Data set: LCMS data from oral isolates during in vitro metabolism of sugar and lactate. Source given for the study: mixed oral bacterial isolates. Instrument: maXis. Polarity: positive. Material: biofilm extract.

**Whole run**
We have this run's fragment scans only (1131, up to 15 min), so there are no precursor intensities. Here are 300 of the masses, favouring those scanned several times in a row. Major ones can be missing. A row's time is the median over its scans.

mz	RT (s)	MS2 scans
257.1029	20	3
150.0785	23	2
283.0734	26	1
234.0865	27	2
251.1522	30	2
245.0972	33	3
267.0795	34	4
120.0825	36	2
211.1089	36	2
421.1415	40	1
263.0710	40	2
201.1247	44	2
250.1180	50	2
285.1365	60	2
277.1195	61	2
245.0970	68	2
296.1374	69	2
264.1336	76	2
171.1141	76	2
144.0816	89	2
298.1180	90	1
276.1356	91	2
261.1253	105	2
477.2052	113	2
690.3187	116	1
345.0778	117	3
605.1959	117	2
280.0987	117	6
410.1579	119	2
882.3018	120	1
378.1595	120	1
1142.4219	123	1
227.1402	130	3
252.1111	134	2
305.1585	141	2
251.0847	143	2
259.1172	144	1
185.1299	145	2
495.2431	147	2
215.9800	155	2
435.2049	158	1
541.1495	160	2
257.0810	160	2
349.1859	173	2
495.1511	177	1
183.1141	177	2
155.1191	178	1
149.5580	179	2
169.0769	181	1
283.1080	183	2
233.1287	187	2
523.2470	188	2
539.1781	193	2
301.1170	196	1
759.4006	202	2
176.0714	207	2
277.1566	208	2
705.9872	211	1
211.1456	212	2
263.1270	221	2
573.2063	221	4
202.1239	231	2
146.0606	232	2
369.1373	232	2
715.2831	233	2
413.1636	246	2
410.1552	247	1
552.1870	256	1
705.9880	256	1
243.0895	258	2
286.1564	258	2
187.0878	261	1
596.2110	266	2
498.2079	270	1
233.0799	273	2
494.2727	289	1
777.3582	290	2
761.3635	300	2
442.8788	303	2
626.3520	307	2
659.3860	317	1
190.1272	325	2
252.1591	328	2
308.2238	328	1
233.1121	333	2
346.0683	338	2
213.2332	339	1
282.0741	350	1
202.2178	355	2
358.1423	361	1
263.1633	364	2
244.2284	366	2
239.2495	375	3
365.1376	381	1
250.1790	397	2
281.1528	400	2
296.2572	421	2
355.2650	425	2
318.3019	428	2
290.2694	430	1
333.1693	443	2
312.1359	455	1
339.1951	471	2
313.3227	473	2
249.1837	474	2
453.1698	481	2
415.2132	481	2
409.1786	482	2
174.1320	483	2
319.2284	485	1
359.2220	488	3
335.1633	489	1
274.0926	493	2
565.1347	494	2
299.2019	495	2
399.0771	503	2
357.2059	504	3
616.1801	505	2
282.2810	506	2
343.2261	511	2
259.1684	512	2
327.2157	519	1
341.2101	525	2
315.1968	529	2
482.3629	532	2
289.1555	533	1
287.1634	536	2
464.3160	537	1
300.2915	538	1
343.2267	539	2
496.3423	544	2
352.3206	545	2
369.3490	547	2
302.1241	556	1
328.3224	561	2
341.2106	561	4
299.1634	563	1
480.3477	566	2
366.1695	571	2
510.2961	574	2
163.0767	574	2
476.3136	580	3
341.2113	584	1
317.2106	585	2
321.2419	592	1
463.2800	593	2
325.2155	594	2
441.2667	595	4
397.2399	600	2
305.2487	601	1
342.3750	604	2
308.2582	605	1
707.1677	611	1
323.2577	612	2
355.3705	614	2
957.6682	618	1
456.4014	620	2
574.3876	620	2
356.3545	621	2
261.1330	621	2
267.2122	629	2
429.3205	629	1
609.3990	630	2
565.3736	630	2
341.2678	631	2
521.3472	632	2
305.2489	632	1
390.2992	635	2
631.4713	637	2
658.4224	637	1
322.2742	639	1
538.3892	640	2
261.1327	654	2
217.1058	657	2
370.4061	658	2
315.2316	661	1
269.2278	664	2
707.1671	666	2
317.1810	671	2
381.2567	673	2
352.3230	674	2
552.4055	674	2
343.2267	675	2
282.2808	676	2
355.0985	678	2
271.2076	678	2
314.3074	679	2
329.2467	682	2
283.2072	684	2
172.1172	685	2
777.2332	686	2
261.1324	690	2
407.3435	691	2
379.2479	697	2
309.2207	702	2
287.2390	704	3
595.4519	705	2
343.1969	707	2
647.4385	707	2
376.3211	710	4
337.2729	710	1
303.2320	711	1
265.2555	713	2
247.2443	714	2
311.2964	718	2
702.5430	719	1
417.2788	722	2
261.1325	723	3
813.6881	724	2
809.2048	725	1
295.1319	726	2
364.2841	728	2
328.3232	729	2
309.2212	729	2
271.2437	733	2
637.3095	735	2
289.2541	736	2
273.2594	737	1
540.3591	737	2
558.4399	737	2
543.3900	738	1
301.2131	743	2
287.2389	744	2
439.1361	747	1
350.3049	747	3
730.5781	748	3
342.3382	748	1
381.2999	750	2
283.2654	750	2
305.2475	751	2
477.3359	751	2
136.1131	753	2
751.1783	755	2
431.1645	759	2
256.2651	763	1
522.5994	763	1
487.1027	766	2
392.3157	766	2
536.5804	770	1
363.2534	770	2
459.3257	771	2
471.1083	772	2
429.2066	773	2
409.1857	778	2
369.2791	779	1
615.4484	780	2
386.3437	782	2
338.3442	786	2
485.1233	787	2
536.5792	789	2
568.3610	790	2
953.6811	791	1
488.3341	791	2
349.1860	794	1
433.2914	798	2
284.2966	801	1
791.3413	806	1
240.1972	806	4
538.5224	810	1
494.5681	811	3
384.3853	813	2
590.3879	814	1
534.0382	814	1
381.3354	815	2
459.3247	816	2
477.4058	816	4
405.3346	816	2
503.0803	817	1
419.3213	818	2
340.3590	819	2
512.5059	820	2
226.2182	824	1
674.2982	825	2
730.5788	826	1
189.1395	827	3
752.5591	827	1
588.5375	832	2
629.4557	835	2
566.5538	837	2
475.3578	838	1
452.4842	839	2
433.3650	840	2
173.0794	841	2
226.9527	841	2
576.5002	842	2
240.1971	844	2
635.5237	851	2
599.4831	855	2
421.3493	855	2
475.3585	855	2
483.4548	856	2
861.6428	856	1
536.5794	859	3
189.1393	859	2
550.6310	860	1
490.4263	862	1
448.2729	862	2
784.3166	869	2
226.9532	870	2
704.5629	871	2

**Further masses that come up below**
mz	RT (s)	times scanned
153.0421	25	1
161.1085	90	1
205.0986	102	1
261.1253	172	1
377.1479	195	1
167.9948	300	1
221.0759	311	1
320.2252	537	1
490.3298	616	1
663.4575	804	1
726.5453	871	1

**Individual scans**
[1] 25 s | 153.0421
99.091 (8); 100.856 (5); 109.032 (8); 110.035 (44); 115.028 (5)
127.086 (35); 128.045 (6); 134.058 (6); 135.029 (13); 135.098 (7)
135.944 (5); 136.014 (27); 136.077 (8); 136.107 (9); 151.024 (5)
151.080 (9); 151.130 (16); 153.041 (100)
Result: Tentatively Oxypurinol, O=c1nc2[nH][nH]cc-2c(=O)[nH]1 (C5H4N4O2, [M+H]+).

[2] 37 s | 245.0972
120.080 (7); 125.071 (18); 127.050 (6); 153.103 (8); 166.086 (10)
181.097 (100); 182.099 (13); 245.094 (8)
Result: [M+H]+ of C10H16N2O3S; a weak lead is Cyclo(L-Pro-OMet), C[S+]([O-])CCC1NC(=O)C2CCCN2C1=O or something close to it. Confidence 0.60. Class: Carboxylic acids and derivatives.
Fragment ions: 120.080 C8H10N+ (loss of C2H7NO3S); 125.071 C6H9N2O+ (loss of C4H8O2S); 127.050 C5H7N2O2+ (loss of C5H10OS); 153.103 C8H13N2O+ (loss of C2H4O2S); 166.086 C9H12NO2+ (loss of CH5NOS); 181.097 C9H13N2O2+ (loss of CH4OS); 245.094 C10H17N2O3S+ (precursor)

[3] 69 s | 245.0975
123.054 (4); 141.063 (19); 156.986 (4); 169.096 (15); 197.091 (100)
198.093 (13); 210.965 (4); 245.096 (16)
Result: [M+H]+ of C10H16N2O3S; a weak lead is CSCCC1NC(=O)C2CC(O)CN2C1=O or something close to it. Confidence 0.57. Class: Carboxylic acids and derivatives.
Fragment ions: 123.054 C6H7N2O+ (loss of C4H10O2S); 169.096 C8H13N2O2+ (loss of C2H4OS); 197.091 C9H13N2O3+ (loss of CH4S); 245.096 C10H17N2O3S+ (precursor)

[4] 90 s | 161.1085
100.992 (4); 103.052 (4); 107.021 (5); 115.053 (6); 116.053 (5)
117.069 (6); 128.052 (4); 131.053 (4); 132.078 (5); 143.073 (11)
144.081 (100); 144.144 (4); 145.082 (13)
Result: Likely Tryptamine, NCCc1c[nH]c2ccccc12 (C10H12N2, [M+H]+). Confidence 0.79.
Candidates for C10H12N2 [M+H]+, with the chance of each: 79% Tryptamine, NCCc1c[nH]c2ccccc12; 21% not listed
Fragment ions: 103.052 C8H7+ (loss of C2H6N2); 115.053 C9H7+ (loss of CH6N2); 117.069 C9H9+ (loss of CH4N2); 144.081 C10H10N+ (loss of NH3)

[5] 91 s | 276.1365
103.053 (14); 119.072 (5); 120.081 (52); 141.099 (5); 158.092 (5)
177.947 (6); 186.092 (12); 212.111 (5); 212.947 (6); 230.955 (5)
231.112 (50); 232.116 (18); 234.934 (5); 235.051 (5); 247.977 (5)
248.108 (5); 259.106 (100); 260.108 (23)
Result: [M+H]+ of C14H17N3O3; a weak lead is Cyclo(S-Phe-S-Gln), NC(=O)CCC1NC(=O)C(Cc2ccccc2)NC1=O or something close to it. Confidence 0.60. Class: Carboxylic acids and derivatives.
Fragment ions: 103.053 C8H7+ (loss of C6H11N3O3); 119.072 C5H11O3+ (loss of C9H7N3); 120.081 C8H10N+ (loss of C6H8N2O3); 158.092 C6H12N3O2+ (loss of C8H6O); 186.092 C12H12NO+ (loss of C2H6N2O2); 231.112 C13H15N2O2+ (loss of CH3NO); 259.106 C14H15N2O3+ (loss of NH3)

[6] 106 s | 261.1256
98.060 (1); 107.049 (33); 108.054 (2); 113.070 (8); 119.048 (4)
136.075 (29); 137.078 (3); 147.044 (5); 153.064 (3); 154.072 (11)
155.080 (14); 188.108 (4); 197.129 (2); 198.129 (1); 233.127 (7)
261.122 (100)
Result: C14H16N2O3, [M+H]+: cyclo(tyrosyl-prolyl) or an isomer (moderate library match). O=C1NC(Cc2ccc(O)cc2)C(=O)N2CCCC12.
Fragment ions: 98.060 C5H8NO+ (loss of C9H9NO2); 107.049 C7H7O+ (loss of C7H10N2O2); 113.070 C5H9N2O+ (loss of C9H8O2); 119.048 C8H7O+ (loss of C6H10N2O2); 136.075 C8H10NO+ (loss of C6H7NO2); 147.044 C9H7O2+ (loss of C5H10N2O); 153.064 C7H9N2O2+ (loss of C7H8O); 155.080 C7H11N2O2+ (loss of C7H6O); 188.108 C12H14NO+ (loss of C2H3NO2); 233.127 C13H17N2O2+ (loss of CO); 261.122 C14H17N2O3+ (precursor)

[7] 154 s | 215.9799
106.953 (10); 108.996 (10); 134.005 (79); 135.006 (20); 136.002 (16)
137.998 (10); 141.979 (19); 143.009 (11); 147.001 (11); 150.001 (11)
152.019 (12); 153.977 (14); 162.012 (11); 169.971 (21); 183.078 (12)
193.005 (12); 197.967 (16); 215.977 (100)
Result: Tentatively 2-Benzothiazolesulfonic acid, O=S(=O)(O)c1nc2ccccc2s1 (C7H5NO3S2, [M+H]+).

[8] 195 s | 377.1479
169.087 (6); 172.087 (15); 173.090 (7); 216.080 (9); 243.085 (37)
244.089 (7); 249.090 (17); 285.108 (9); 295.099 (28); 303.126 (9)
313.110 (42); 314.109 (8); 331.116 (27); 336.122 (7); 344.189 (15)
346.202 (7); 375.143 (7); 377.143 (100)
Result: Tentatively Riboflavin, Cc1cc2nc3c(=O)[nH]c(=O)nc-3n(CC(O)C(O)C(O)CO)c2cc1C (C17H20N4O6, [M+H]+). Confidence 0.61.
Candidates for C17H20N4O6 [M+H]+, with the chance of each: 61% Riboflavin, Cc1cc2nc3c(=O)[nH]c(=O)nc-3n(CC(O)C(O)C(O)CO)c2cc1C; 4% Cc1ccc2c(nc3c(=O)[nH]c(=O)nc-3n2CC(O)C(O)C(O)CO)c1C; 35% not listed
Fragment ions: 169.087 C9H13O3+; 172.087 C10H10N3+; 216.080 C16H10N+; 285.108 C12H17N2O6+ (loss of C5H4N2); 313.110 C12H17N4O6+ (loss of C5H4); 336.122 C15H18N3O6+ (loss of C2H3N); 377.143 C17H21N4O6+ (precursor)

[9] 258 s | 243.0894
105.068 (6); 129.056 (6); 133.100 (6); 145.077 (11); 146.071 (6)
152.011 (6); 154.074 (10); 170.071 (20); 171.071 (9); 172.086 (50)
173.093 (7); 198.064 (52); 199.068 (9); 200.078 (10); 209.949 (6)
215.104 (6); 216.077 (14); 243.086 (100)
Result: Tentatively lumichrome, Cc1cc2nc3[nH]c(=O)[nH]c(=O)c3nc2cc1C (C12H10N4O2, [M+H]+). Confidence 0.61.
Candidates for C12H10N4O2 [M+H]+, with the chance of each: 61% lumichrome, Cc1cc2nc3[nH]c(=O)[nH]c(=O)c3nc2cc1C; 39% not listed
Fragment ions: 105.068 C8H9+ (loss of C4H2N4O2); 145.077 C9H9N2+ (loss of C3H2N2O2); 146.071 C8H8N3+ (loss of C4H3NO2); 170.071 C10H8N3+ (loss of C2H3NO2); 172.086 C10H10N3+ (loss of C2HNO2); 198.064 C11H8N3O+ (loss of CH3NO); 216.077 C11H10N3O2+ (loss of HCN); 243.086 C12H11N4O2+ (precursor)

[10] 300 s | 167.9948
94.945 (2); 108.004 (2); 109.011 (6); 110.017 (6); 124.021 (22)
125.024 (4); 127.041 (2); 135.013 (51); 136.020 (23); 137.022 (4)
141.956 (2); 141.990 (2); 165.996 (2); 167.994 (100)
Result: Likely 2-Mercaptobenzothiazole, Sc1nc2ccccc2s1 (C7H5NS2, [M+H]+). Confidence 0.89.
Candidates for C7H5NS2 [M+H]+, with the chance of each: 89% 2-Mercaptobenzothiazole, Sc1nc2ccccc2s1; 11% not listed
Fragment ions: 109.011 C6H5S+ (loss of CHNS); 124.021 C6H6NS+ (loss of CS); 136.020 C7H6NS+ (loss of S); 167.994 C7H6NS2+ (precursor)

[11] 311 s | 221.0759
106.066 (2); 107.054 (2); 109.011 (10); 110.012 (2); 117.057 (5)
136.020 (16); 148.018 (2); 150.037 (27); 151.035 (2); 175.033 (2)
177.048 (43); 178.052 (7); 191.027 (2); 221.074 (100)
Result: Formula C11H12N2OS, ion [M+H]+. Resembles 2-(4-Morpholinyl)benzothiazole (c1ccc2sc(N3CCOCC3)nc2c1) but not peak for peak; possibly an isomer.
Fragment ions: 109.011 C6H5S+ (loss of C5H8N2O); 136.020 C7H6NS+ (loss of C4H7NO); 150.037 C8H8NS+ (loss of C3H5NO); 175.033 C9H7N2S+ (loss of C2H6O); 177.048 C9H9N2S+ (loss of C2H4O); 191.027 C9H7N2OS+ (loss of C2H6); 221.074 C11H13N2OS+ (precursor)

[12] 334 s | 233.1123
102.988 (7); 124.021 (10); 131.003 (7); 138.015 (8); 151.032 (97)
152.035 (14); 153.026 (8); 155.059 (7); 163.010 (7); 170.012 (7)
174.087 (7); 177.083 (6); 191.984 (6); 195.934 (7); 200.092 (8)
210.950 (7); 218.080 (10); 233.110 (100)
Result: [M+H]+ of C13H16N2S; a weak lead is N-Cyclohexyl-1,3-benzothiazol-2-amine, c1ccc2sc(NC3CCCCC3)nc2c1 or something close to it. Confidence 0.58.
Candidates for C13H16N2S [M+H]+, with the chance of each: 43% N-Cyclohexyl-1,3-benzothiazol-2-amine, c1ccc2sc(NC3CCCCC3)nc2c1; 57% not listed
Fragment ions: 124.021 C6H6NS+ (loss of C7H11N); 151.032 C7H7N2S+ (loss of C6H10); 155.059 C10H7N2+; 233.110 C13H17N2S+ (precursor)

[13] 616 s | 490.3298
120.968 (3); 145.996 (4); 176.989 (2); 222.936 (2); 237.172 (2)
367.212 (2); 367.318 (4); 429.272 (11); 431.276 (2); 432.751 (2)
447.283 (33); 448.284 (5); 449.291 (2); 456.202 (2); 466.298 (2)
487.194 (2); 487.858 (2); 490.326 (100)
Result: Likely the lipid LPE O-18:0 (C23H50NO6P, [M+Na]+). Confidence 0.76.
Fragment ions: 120.968 C2H2O4P+; 145.996 C2H6NNaO3P+; 367.318 C21H44NaO3+ (loss of C2H6NO3P); 429.272 C21H43NaO5P+ (loss of C2H7NO); 447.283 C21H45NaO6P+ (loss of C2H5N); 490.326 C23H50NNaO6P+ (precursor)

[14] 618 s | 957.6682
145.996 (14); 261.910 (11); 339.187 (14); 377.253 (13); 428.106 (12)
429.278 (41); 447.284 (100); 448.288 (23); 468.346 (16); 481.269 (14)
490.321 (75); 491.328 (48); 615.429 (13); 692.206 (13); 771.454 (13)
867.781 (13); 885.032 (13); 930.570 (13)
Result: Elutes with scan 13, and together they fit one molecule, C23H50NO6P, as [M+Na]+ there and [2M+Na]+ here. Likely the lipid LPE O-18:0 (C23H50NO6P, [2M+Na]+). Another ion of the same compound would help confirm this. Confidence 0.76.
Fragment ions: 771.454 C35H74NaO12P2+ (loss of C11H26N2)

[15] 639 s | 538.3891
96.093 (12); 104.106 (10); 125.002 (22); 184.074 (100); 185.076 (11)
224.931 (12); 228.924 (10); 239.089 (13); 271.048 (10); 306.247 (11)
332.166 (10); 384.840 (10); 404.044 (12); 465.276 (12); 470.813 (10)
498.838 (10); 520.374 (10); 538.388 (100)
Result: [M+H]+ of LPC 19:0, C27H56NO7P (rule-based lipid annotation). The spectrum gives chain length, not branching or attachment site.
Fragment ions: 104.106 C5H14NO+; 520.374 C27H55NO6P+ (loss of H2O); 538.388 C27H57NO7P+ (precursor)

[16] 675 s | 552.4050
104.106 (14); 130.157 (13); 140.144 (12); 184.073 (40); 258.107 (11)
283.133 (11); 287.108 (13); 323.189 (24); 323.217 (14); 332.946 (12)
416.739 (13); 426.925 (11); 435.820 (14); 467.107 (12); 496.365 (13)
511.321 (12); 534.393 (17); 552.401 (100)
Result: lysophosphatidylcholine; LPC 20:0; C28H58NO7P; [M+H]+.
Fragment ions: 104.106 C5H14NO+; 130.157 C8H20N+; 140.144 C9H18N+; 258.107 C8H21NO6P+; 534.393 C28H57NO6P+ (loss of H2O); 552.401 C28H59NO7P+ (precursor)

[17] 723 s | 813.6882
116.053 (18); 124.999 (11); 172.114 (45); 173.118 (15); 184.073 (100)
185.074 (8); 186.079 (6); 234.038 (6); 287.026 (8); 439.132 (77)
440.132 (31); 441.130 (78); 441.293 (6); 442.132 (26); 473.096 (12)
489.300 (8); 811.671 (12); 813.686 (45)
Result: SM 42:2;O2, C47H93N2O6P, [M+H]+; sphingomyelin by its class-specific fragments. Only the total of carbons and double bonds is known.
Fragment ions: 184.073 C5H15NO4P+; 813.686 C47H94N2O6P+ (precursor)

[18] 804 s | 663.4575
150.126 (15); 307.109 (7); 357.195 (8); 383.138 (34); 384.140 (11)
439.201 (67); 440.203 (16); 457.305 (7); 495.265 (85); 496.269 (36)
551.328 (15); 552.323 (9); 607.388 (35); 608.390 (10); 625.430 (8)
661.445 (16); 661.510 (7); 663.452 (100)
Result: Tentative: Tris(2,4-di-tert-butylphenyl)phosphate (C42H63O4P, [M+H]+), CC(C)(C)c1ccc(OP(=O)(Oc2ccc(C(C)(C)C)cc2C(C)(C)C)Oc2ccc(C(C)(C)C)cc2C(C)(C)C)c(C(C)(C)C)c1, or a close isomer.
Fragment ions: 383.138 C22H24O4P+; 439.201 C26H32O4P+; 495.265 C30H40O4P+ (loss of C12H24); 551.328 C34H48O4P+ (loss of C8H16); 607.388 C38H56O4P+ (loss of C4H8); 663.452 C42H64O4P+ (precursor)

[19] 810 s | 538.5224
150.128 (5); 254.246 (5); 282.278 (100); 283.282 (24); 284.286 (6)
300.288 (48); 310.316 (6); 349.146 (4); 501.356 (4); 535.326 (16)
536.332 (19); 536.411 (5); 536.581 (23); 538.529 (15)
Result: Tentatively the lipid Cer 34:1;O2 (C34H67NO3, [M+H]+). Confidence 0.55.
Fragment ions: 150.128 C10H16N+; 254.246 C16H32NO+; 282.278 C18H36NO+; 300.288 C18H38NO2+

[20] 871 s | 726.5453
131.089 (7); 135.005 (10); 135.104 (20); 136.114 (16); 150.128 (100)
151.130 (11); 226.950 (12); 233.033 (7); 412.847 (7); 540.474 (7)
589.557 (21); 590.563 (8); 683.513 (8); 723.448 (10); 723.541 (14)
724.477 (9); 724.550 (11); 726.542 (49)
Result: Tentatively the lipid LPE 34:1 (C39H78NO7P, [M+Na]+). Another ion of the same compound would help confirm this. Confidence 0.70.
Fragment ions: 150.128 C10H16N+; 589.557 C37H74NaO3+ (loss of C2H4NO4P); 726.542 C39H78NNaO7P+ (precursor)

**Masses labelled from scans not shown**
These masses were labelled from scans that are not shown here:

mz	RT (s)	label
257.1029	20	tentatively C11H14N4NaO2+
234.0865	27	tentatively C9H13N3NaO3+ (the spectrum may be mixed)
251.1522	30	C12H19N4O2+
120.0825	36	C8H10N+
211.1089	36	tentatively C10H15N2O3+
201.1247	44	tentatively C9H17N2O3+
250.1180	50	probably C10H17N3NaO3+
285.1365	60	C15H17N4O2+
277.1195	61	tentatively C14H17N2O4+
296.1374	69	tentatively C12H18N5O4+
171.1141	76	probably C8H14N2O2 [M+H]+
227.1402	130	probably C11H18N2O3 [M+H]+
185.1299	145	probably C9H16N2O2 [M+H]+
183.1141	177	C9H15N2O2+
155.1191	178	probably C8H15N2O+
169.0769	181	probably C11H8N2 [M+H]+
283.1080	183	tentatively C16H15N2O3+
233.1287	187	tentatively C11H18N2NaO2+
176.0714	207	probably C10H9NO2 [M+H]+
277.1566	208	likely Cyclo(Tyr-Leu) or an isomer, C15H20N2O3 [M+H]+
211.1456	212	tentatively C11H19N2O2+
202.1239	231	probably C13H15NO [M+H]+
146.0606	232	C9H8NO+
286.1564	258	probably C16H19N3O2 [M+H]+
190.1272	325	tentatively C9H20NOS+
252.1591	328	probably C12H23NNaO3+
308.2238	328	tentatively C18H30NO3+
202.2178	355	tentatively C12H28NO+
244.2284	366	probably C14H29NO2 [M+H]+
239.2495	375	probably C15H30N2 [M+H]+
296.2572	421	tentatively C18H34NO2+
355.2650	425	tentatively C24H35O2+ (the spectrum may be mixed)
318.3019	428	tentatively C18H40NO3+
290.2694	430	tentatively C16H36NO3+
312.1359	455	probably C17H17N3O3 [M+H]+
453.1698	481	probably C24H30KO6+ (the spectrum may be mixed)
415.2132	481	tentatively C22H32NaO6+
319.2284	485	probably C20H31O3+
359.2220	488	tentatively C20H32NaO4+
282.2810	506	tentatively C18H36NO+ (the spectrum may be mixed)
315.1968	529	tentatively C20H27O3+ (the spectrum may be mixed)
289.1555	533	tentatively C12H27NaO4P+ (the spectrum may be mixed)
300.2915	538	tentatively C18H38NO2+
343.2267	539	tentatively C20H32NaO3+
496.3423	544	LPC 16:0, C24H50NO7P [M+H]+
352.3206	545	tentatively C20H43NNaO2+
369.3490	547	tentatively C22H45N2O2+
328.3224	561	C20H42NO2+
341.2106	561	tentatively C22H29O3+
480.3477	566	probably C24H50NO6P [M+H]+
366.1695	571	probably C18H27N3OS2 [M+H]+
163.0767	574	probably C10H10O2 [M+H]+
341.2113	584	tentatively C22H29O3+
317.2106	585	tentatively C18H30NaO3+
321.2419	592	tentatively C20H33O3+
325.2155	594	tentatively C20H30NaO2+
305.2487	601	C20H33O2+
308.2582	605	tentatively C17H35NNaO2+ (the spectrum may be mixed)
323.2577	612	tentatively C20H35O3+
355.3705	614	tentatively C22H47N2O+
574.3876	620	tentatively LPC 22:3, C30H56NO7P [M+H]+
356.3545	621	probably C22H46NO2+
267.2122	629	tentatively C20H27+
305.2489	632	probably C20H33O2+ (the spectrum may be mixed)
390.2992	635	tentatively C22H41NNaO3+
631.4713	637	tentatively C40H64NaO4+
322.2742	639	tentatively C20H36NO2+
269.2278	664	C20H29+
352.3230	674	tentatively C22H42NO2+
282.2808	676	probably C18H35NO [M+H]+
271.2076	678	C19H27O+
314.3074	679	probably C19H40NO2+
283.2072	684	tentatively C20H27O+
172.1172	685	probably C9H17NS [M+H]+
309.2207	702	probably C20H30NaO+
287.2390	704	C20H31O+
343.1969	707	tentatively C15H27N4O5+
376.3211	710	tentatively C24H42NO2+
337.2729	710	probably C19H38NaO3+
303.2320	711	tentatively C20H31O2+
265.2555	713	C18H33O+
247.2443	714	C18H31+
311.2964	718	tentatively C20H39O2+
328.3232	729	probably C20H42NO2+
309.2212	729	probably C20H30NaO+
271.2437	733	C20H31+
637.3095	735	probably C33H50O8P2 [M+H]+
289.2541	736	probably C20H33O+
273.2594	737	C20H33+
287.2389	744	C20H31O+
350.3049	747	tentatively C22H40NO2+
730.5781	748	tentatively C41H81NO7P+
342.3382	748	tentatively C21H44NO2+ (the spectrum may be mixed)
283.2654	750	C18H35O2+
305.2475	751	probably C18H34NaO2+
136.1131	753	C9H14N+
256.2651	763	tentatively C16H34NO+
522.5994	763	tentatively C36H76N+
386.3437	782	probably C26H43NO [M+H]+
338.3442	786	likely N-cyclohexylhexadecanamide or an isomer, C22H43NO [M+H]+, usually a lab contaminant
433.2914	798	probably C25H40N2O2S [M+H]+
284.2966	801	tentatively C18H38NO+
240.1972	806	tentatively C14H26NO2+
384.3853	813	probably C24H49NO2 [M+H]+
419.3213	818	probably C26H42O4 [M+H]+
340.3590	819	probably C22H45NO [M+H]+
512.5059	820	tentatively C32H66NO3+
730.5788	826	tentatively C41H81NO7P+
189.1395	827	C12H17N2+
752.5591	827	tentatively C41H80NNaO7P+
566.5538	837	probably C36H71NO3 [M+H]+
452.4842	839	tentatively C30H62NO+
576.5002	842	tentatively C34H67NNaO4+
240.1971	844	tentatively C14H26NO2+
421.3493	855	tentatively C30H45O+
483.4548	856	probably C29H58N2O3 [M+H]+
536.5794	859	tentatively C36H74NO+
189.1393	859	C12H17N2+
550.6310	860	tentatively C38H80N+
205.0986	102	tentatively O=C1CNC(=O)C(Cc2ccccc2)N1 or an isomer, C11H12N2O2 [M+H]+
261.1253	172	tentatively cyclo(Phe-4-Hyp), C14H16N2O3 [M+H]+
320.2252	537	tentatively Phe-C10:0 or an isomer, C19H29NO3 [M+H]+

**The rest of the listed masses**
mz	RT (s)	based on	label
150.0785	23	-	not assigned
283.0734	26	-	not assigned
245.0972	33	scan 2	tentatively Cyclo(L-Pro-OMet) or an isomer, C10H16N2O3S [M+H]+
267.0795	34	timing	probably [M+Na]+ of the molecule that gives 245.0972 (tentatively Cyclo(L-Pro-OMet) or an isomer)
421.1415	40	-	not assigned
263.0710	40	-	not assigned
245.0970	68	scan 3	tentatively CSCCC1NC(=O)C2CC(O)CN2C1=O or an isomer, C10H16N2O3S [M+H]+
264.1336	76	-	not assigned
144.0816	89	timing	probably [M+H-NH3]+ of the molecule that gives 161.1085 (likely Tryptamine)
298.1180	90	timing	probably [M+Na]+ of the molecule that gives 276.1356 (tentatively Cyclo(S-Phe-S-Gln) or an isomer)
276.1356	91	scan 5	tentatively Cyclo(S-Phe-S-Gln) or an isomer, C14H17N3O3 [M+H]+
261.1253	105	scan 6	tentatively cyclo(tyrosyl-prolyl) or an isomer, C14H16N2O3 [M+H]+
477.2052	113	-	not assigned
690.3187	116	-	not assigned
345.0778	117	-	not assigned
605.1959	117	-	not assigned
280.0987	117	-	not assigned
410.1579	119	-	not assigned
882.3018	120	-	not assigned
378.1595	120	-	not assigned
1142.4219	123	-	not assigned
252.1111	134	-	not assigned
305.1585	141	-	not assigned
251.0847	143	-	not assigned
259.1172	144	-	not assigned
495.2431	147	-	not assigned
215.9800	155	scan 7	tentatively 2-Benzothiazolesulfonic acid, C7H5NO3S2 [M+H]+, usually a lab contaminant
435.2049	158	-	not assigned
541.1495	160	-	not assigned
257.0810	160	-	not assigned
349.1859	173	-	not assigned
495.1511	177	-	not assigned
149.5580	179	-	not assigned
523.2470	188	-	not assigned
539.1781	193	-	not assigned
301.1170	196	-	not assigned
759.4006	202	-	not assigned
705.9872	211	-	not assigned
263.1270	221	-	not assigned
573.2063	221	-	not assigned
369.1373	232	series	likely an ethoxylated polymer, one of a series 44.026 Da apart in neutral mass
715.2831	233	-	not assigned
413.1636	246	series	likely an ethoxylated polymer, one of a series 44.026 Da apart in neutral mass
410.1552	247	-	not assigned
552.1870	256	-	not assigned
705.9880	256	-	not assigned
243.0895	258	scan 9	tentatively lumichrome, C12H10N4O2 [M+H]+
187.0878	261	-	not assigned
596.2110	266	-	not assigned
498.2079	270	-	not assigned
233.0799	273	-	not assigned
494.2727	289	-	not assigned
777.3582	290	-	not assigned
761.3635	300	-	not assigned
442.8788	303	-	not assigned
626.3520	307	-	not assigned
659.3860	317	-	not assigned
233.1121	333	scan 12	tentatively N-Cyclohexyl-1,3-benzothiazol-2-amine or an isomer, C13H16N2S [M+H]+, usually a lab contaminant
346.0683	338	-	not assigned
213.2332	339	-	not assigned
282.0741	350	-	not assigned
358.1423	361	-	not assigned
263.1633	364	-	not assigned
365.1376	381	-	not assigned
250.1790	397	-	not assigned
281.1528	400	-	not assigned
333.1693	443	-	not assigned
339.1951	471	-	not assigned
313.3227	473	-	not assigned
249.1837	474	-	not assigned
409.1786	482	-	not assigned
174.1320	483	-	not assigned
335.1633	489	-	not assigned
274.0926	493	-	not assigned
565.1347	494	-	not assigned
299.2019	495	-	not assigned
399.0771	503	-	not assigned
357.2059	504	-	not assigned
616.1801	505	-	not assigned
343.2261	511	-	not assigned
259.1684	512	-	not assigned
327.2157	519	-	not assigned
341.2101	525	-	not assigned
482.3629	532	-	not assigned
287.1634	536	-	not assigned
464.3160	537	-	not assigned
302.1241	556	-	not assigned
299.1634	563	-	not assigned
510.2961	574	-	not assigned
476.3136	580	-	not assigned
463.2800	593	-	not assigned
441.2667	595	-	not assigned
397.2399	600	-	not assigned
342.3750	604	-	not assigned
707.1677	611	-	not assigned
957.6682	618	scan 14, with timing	probably [2M+Na]+ of the molecule that gives 490.3298 (likely LPE O-18:0)
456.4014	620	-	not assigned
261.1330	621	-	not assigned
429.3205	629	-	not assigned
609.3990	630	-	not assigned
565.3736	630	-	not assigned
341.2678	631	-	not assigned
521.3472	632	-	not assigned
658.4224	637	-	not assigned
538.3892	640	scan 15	LPC 19:0, C27H56NO7P [M+H]+
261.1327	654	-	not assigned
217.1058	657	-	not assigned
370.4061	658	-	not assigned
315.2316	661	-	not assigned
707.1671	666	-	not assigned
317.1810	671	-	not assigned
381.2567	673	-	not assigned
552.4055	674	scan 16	LPC 20:0, C28H58NO7P [M+H]+
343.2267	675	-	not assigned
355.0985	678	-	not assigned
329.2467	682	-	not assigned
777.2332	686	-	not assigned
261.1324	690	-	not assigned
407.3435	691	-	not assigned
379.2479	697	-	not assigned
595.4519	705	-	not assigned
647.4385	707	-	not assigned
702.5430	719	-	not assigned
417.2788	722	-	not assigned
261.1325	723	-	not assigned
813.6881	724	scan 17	SM 42:2;O2, C47H93N2O6P [M+H]+
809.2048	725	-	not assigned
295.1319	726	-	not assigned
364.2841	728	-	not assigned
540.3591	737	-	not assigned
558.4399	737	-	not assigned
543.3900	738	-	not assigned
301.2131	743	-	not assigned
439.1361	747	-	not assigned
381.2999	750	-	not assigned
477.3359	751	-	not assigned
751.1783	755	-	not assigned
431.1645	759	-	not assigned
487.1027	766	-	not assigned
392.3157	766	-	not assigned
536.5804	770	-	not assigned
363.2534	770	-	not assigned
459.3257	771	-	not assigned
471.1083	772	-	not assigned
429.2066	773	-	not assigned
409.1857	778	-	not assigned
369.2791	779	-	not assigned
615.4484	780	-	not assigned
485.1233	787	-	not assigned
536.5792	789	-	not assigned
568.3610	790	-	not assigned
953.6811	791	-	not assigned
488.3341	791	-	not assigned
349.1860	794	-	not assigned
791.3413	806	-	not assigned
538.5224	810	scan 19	tentatively Cer 34:1;O2, C34H67NO3 [M+H]+
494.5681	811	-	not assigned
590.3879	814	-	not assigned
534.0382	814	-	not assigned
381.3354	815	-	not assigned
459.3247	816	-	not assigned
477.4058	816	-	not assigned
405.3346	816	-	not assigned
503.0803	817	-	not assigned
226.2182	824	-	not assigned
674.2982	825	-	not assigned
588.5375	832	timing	probably [M+Na]+ of the molecule that gives 566.5538 (C36H71NO3)
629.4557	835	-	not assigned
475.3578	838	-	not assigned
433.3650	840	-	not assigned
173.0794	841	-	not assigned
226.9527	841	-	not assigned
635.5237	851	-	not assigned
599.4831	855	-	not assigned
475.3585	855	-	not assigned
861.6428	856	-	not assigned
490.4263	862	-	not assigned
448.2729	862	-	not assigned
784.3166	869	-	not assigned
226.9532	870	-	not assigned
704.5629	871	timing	probably [M+H]+ of the molecule that gives 726.5453 (tentatively LPE 34:1)
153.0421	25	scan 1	tentatively Oxypurinol, C5H4N4O2 [M+H]+
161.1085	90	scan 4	likely Tryptamine, C10H12N2 [M+H]+
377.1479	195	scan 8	tentatively Riboflavin, C17H20N4O6 [M+H]+
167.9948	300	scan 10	likely 2-Mercaptobenzothiazole, C7H5NS2 [M+H]+, usually a lab contaminant
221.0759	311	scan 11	tentatively 2-(4-Morpholinyl)benzothiazole or an isomer, C11H12N2OS [M+H]+, usually a lab contaminant
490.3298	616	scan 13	likely LPE O-18:0, C23H50NO6P [M+Na]+
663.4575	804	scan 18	tentatively Tris(2,4-di-tert-butylphenyl)phosphate or an isomer, C42H63O4P [M+H]+, usually a lab contaminant
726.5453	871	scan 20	tentatively LPE 34:1, C39H78NO7P [M+Na]+

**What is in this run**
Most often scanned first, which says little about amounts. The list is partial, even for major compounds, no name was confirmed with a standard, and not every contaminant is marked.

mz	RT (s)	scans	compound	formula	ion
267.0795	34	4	tentatively Cyclo(L-Pro-OMet) or an isomer	C10H16N2O3S	probably [M+Na]+
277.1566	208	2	likely Cyclo(Tyr-Leu) or an isomer	C15H20N2O3	[M+H]+
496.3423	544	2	LPC 16:0	C24H50NO7P	[M+H]+
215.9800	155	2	tentatively 2-Benzothiazolesulfonic acid, usually a lab contaminant	C7H5NO3S2	[M+H]+
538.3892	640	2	LPC 19:0	C27H56NO7P	[M+H]+
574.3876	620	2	tentatively LPC 22:3	C30H56NO7P	[M+H]+
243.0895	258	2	tentatively lumichrome	C12H10N4O2	[M+H]+
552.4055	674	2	LPC 20:0	C28H58NO7P	[M+H]+
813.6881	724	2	SM 42:2;O2	C47H93N2O6P	[M+H]+
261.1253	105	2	tentatively cyclo(tyrosyl-prolyl) or an isomer	C14H16N2O3	[M+H]+
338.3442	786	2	likely N-cyclohexylhexadecanamide or an isomer, usually a lab contaminant	C22H43NO	[M+H]+
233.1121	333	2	tentatively N-Cyclohexyl-1,3-benzothiazol-2-amine or an isomer, usually a lab contaminant	C13H16N2S	[M+H]+
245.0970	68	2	tentatively CSCCC1NC(=O)C2CC(O)CN2C1=O or an isomer	C10H16N2O3S	[M+H]+
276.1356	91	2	tentatively Cyclo(S-Phe-S-Gln) or an isomer	C14H17N3O3	[M+H]+
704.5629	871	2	tentatively LPE 34:1	C39H78NO7P	probably [M+H]+
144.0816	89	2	likely Tryptamine	C10H12N2	probably [M+H-NH3]+
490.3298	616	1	likely LPE O-18:0	C23H50NO6P	[M+Na]+
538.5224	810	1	tentatively Cer 34:1;O2	C34H67NO3	[M+H]+
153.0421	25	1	tentatively Oxypurinol	C5H4N4O2	[M+H]+
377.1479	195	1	tentatively Riboflavin	C17H20N4O6	[M+H]+
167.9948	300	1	likely 2-Mercaptobenzothiazole, usually a lab contaminant	C7H5NS2	[M+H]+
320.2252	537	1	tentatively Phe-C10:0 or an isomer	C19H29NO3	[M+H]+
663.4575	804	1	tentatively Tris(2,4-di-tert-butylphenyl)phosphate or an isomer, usually a lab contaminant	C42H63O4P	[M+H]+
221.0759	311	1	tentatively 2-(4-Morpholinyl)benzothiazole or an isomer, usually a lab contaminant	C11H12N2OS	[M+H]+
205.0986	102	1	tentatively O=C1CNC(=O)C(Cc2ccccc2)N1 or an isomer	C11H12N2O2	[M+H]+
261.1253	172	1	tentatively cyclo(Phe-4-Hyp)	C14H16N2O3	[M+H]+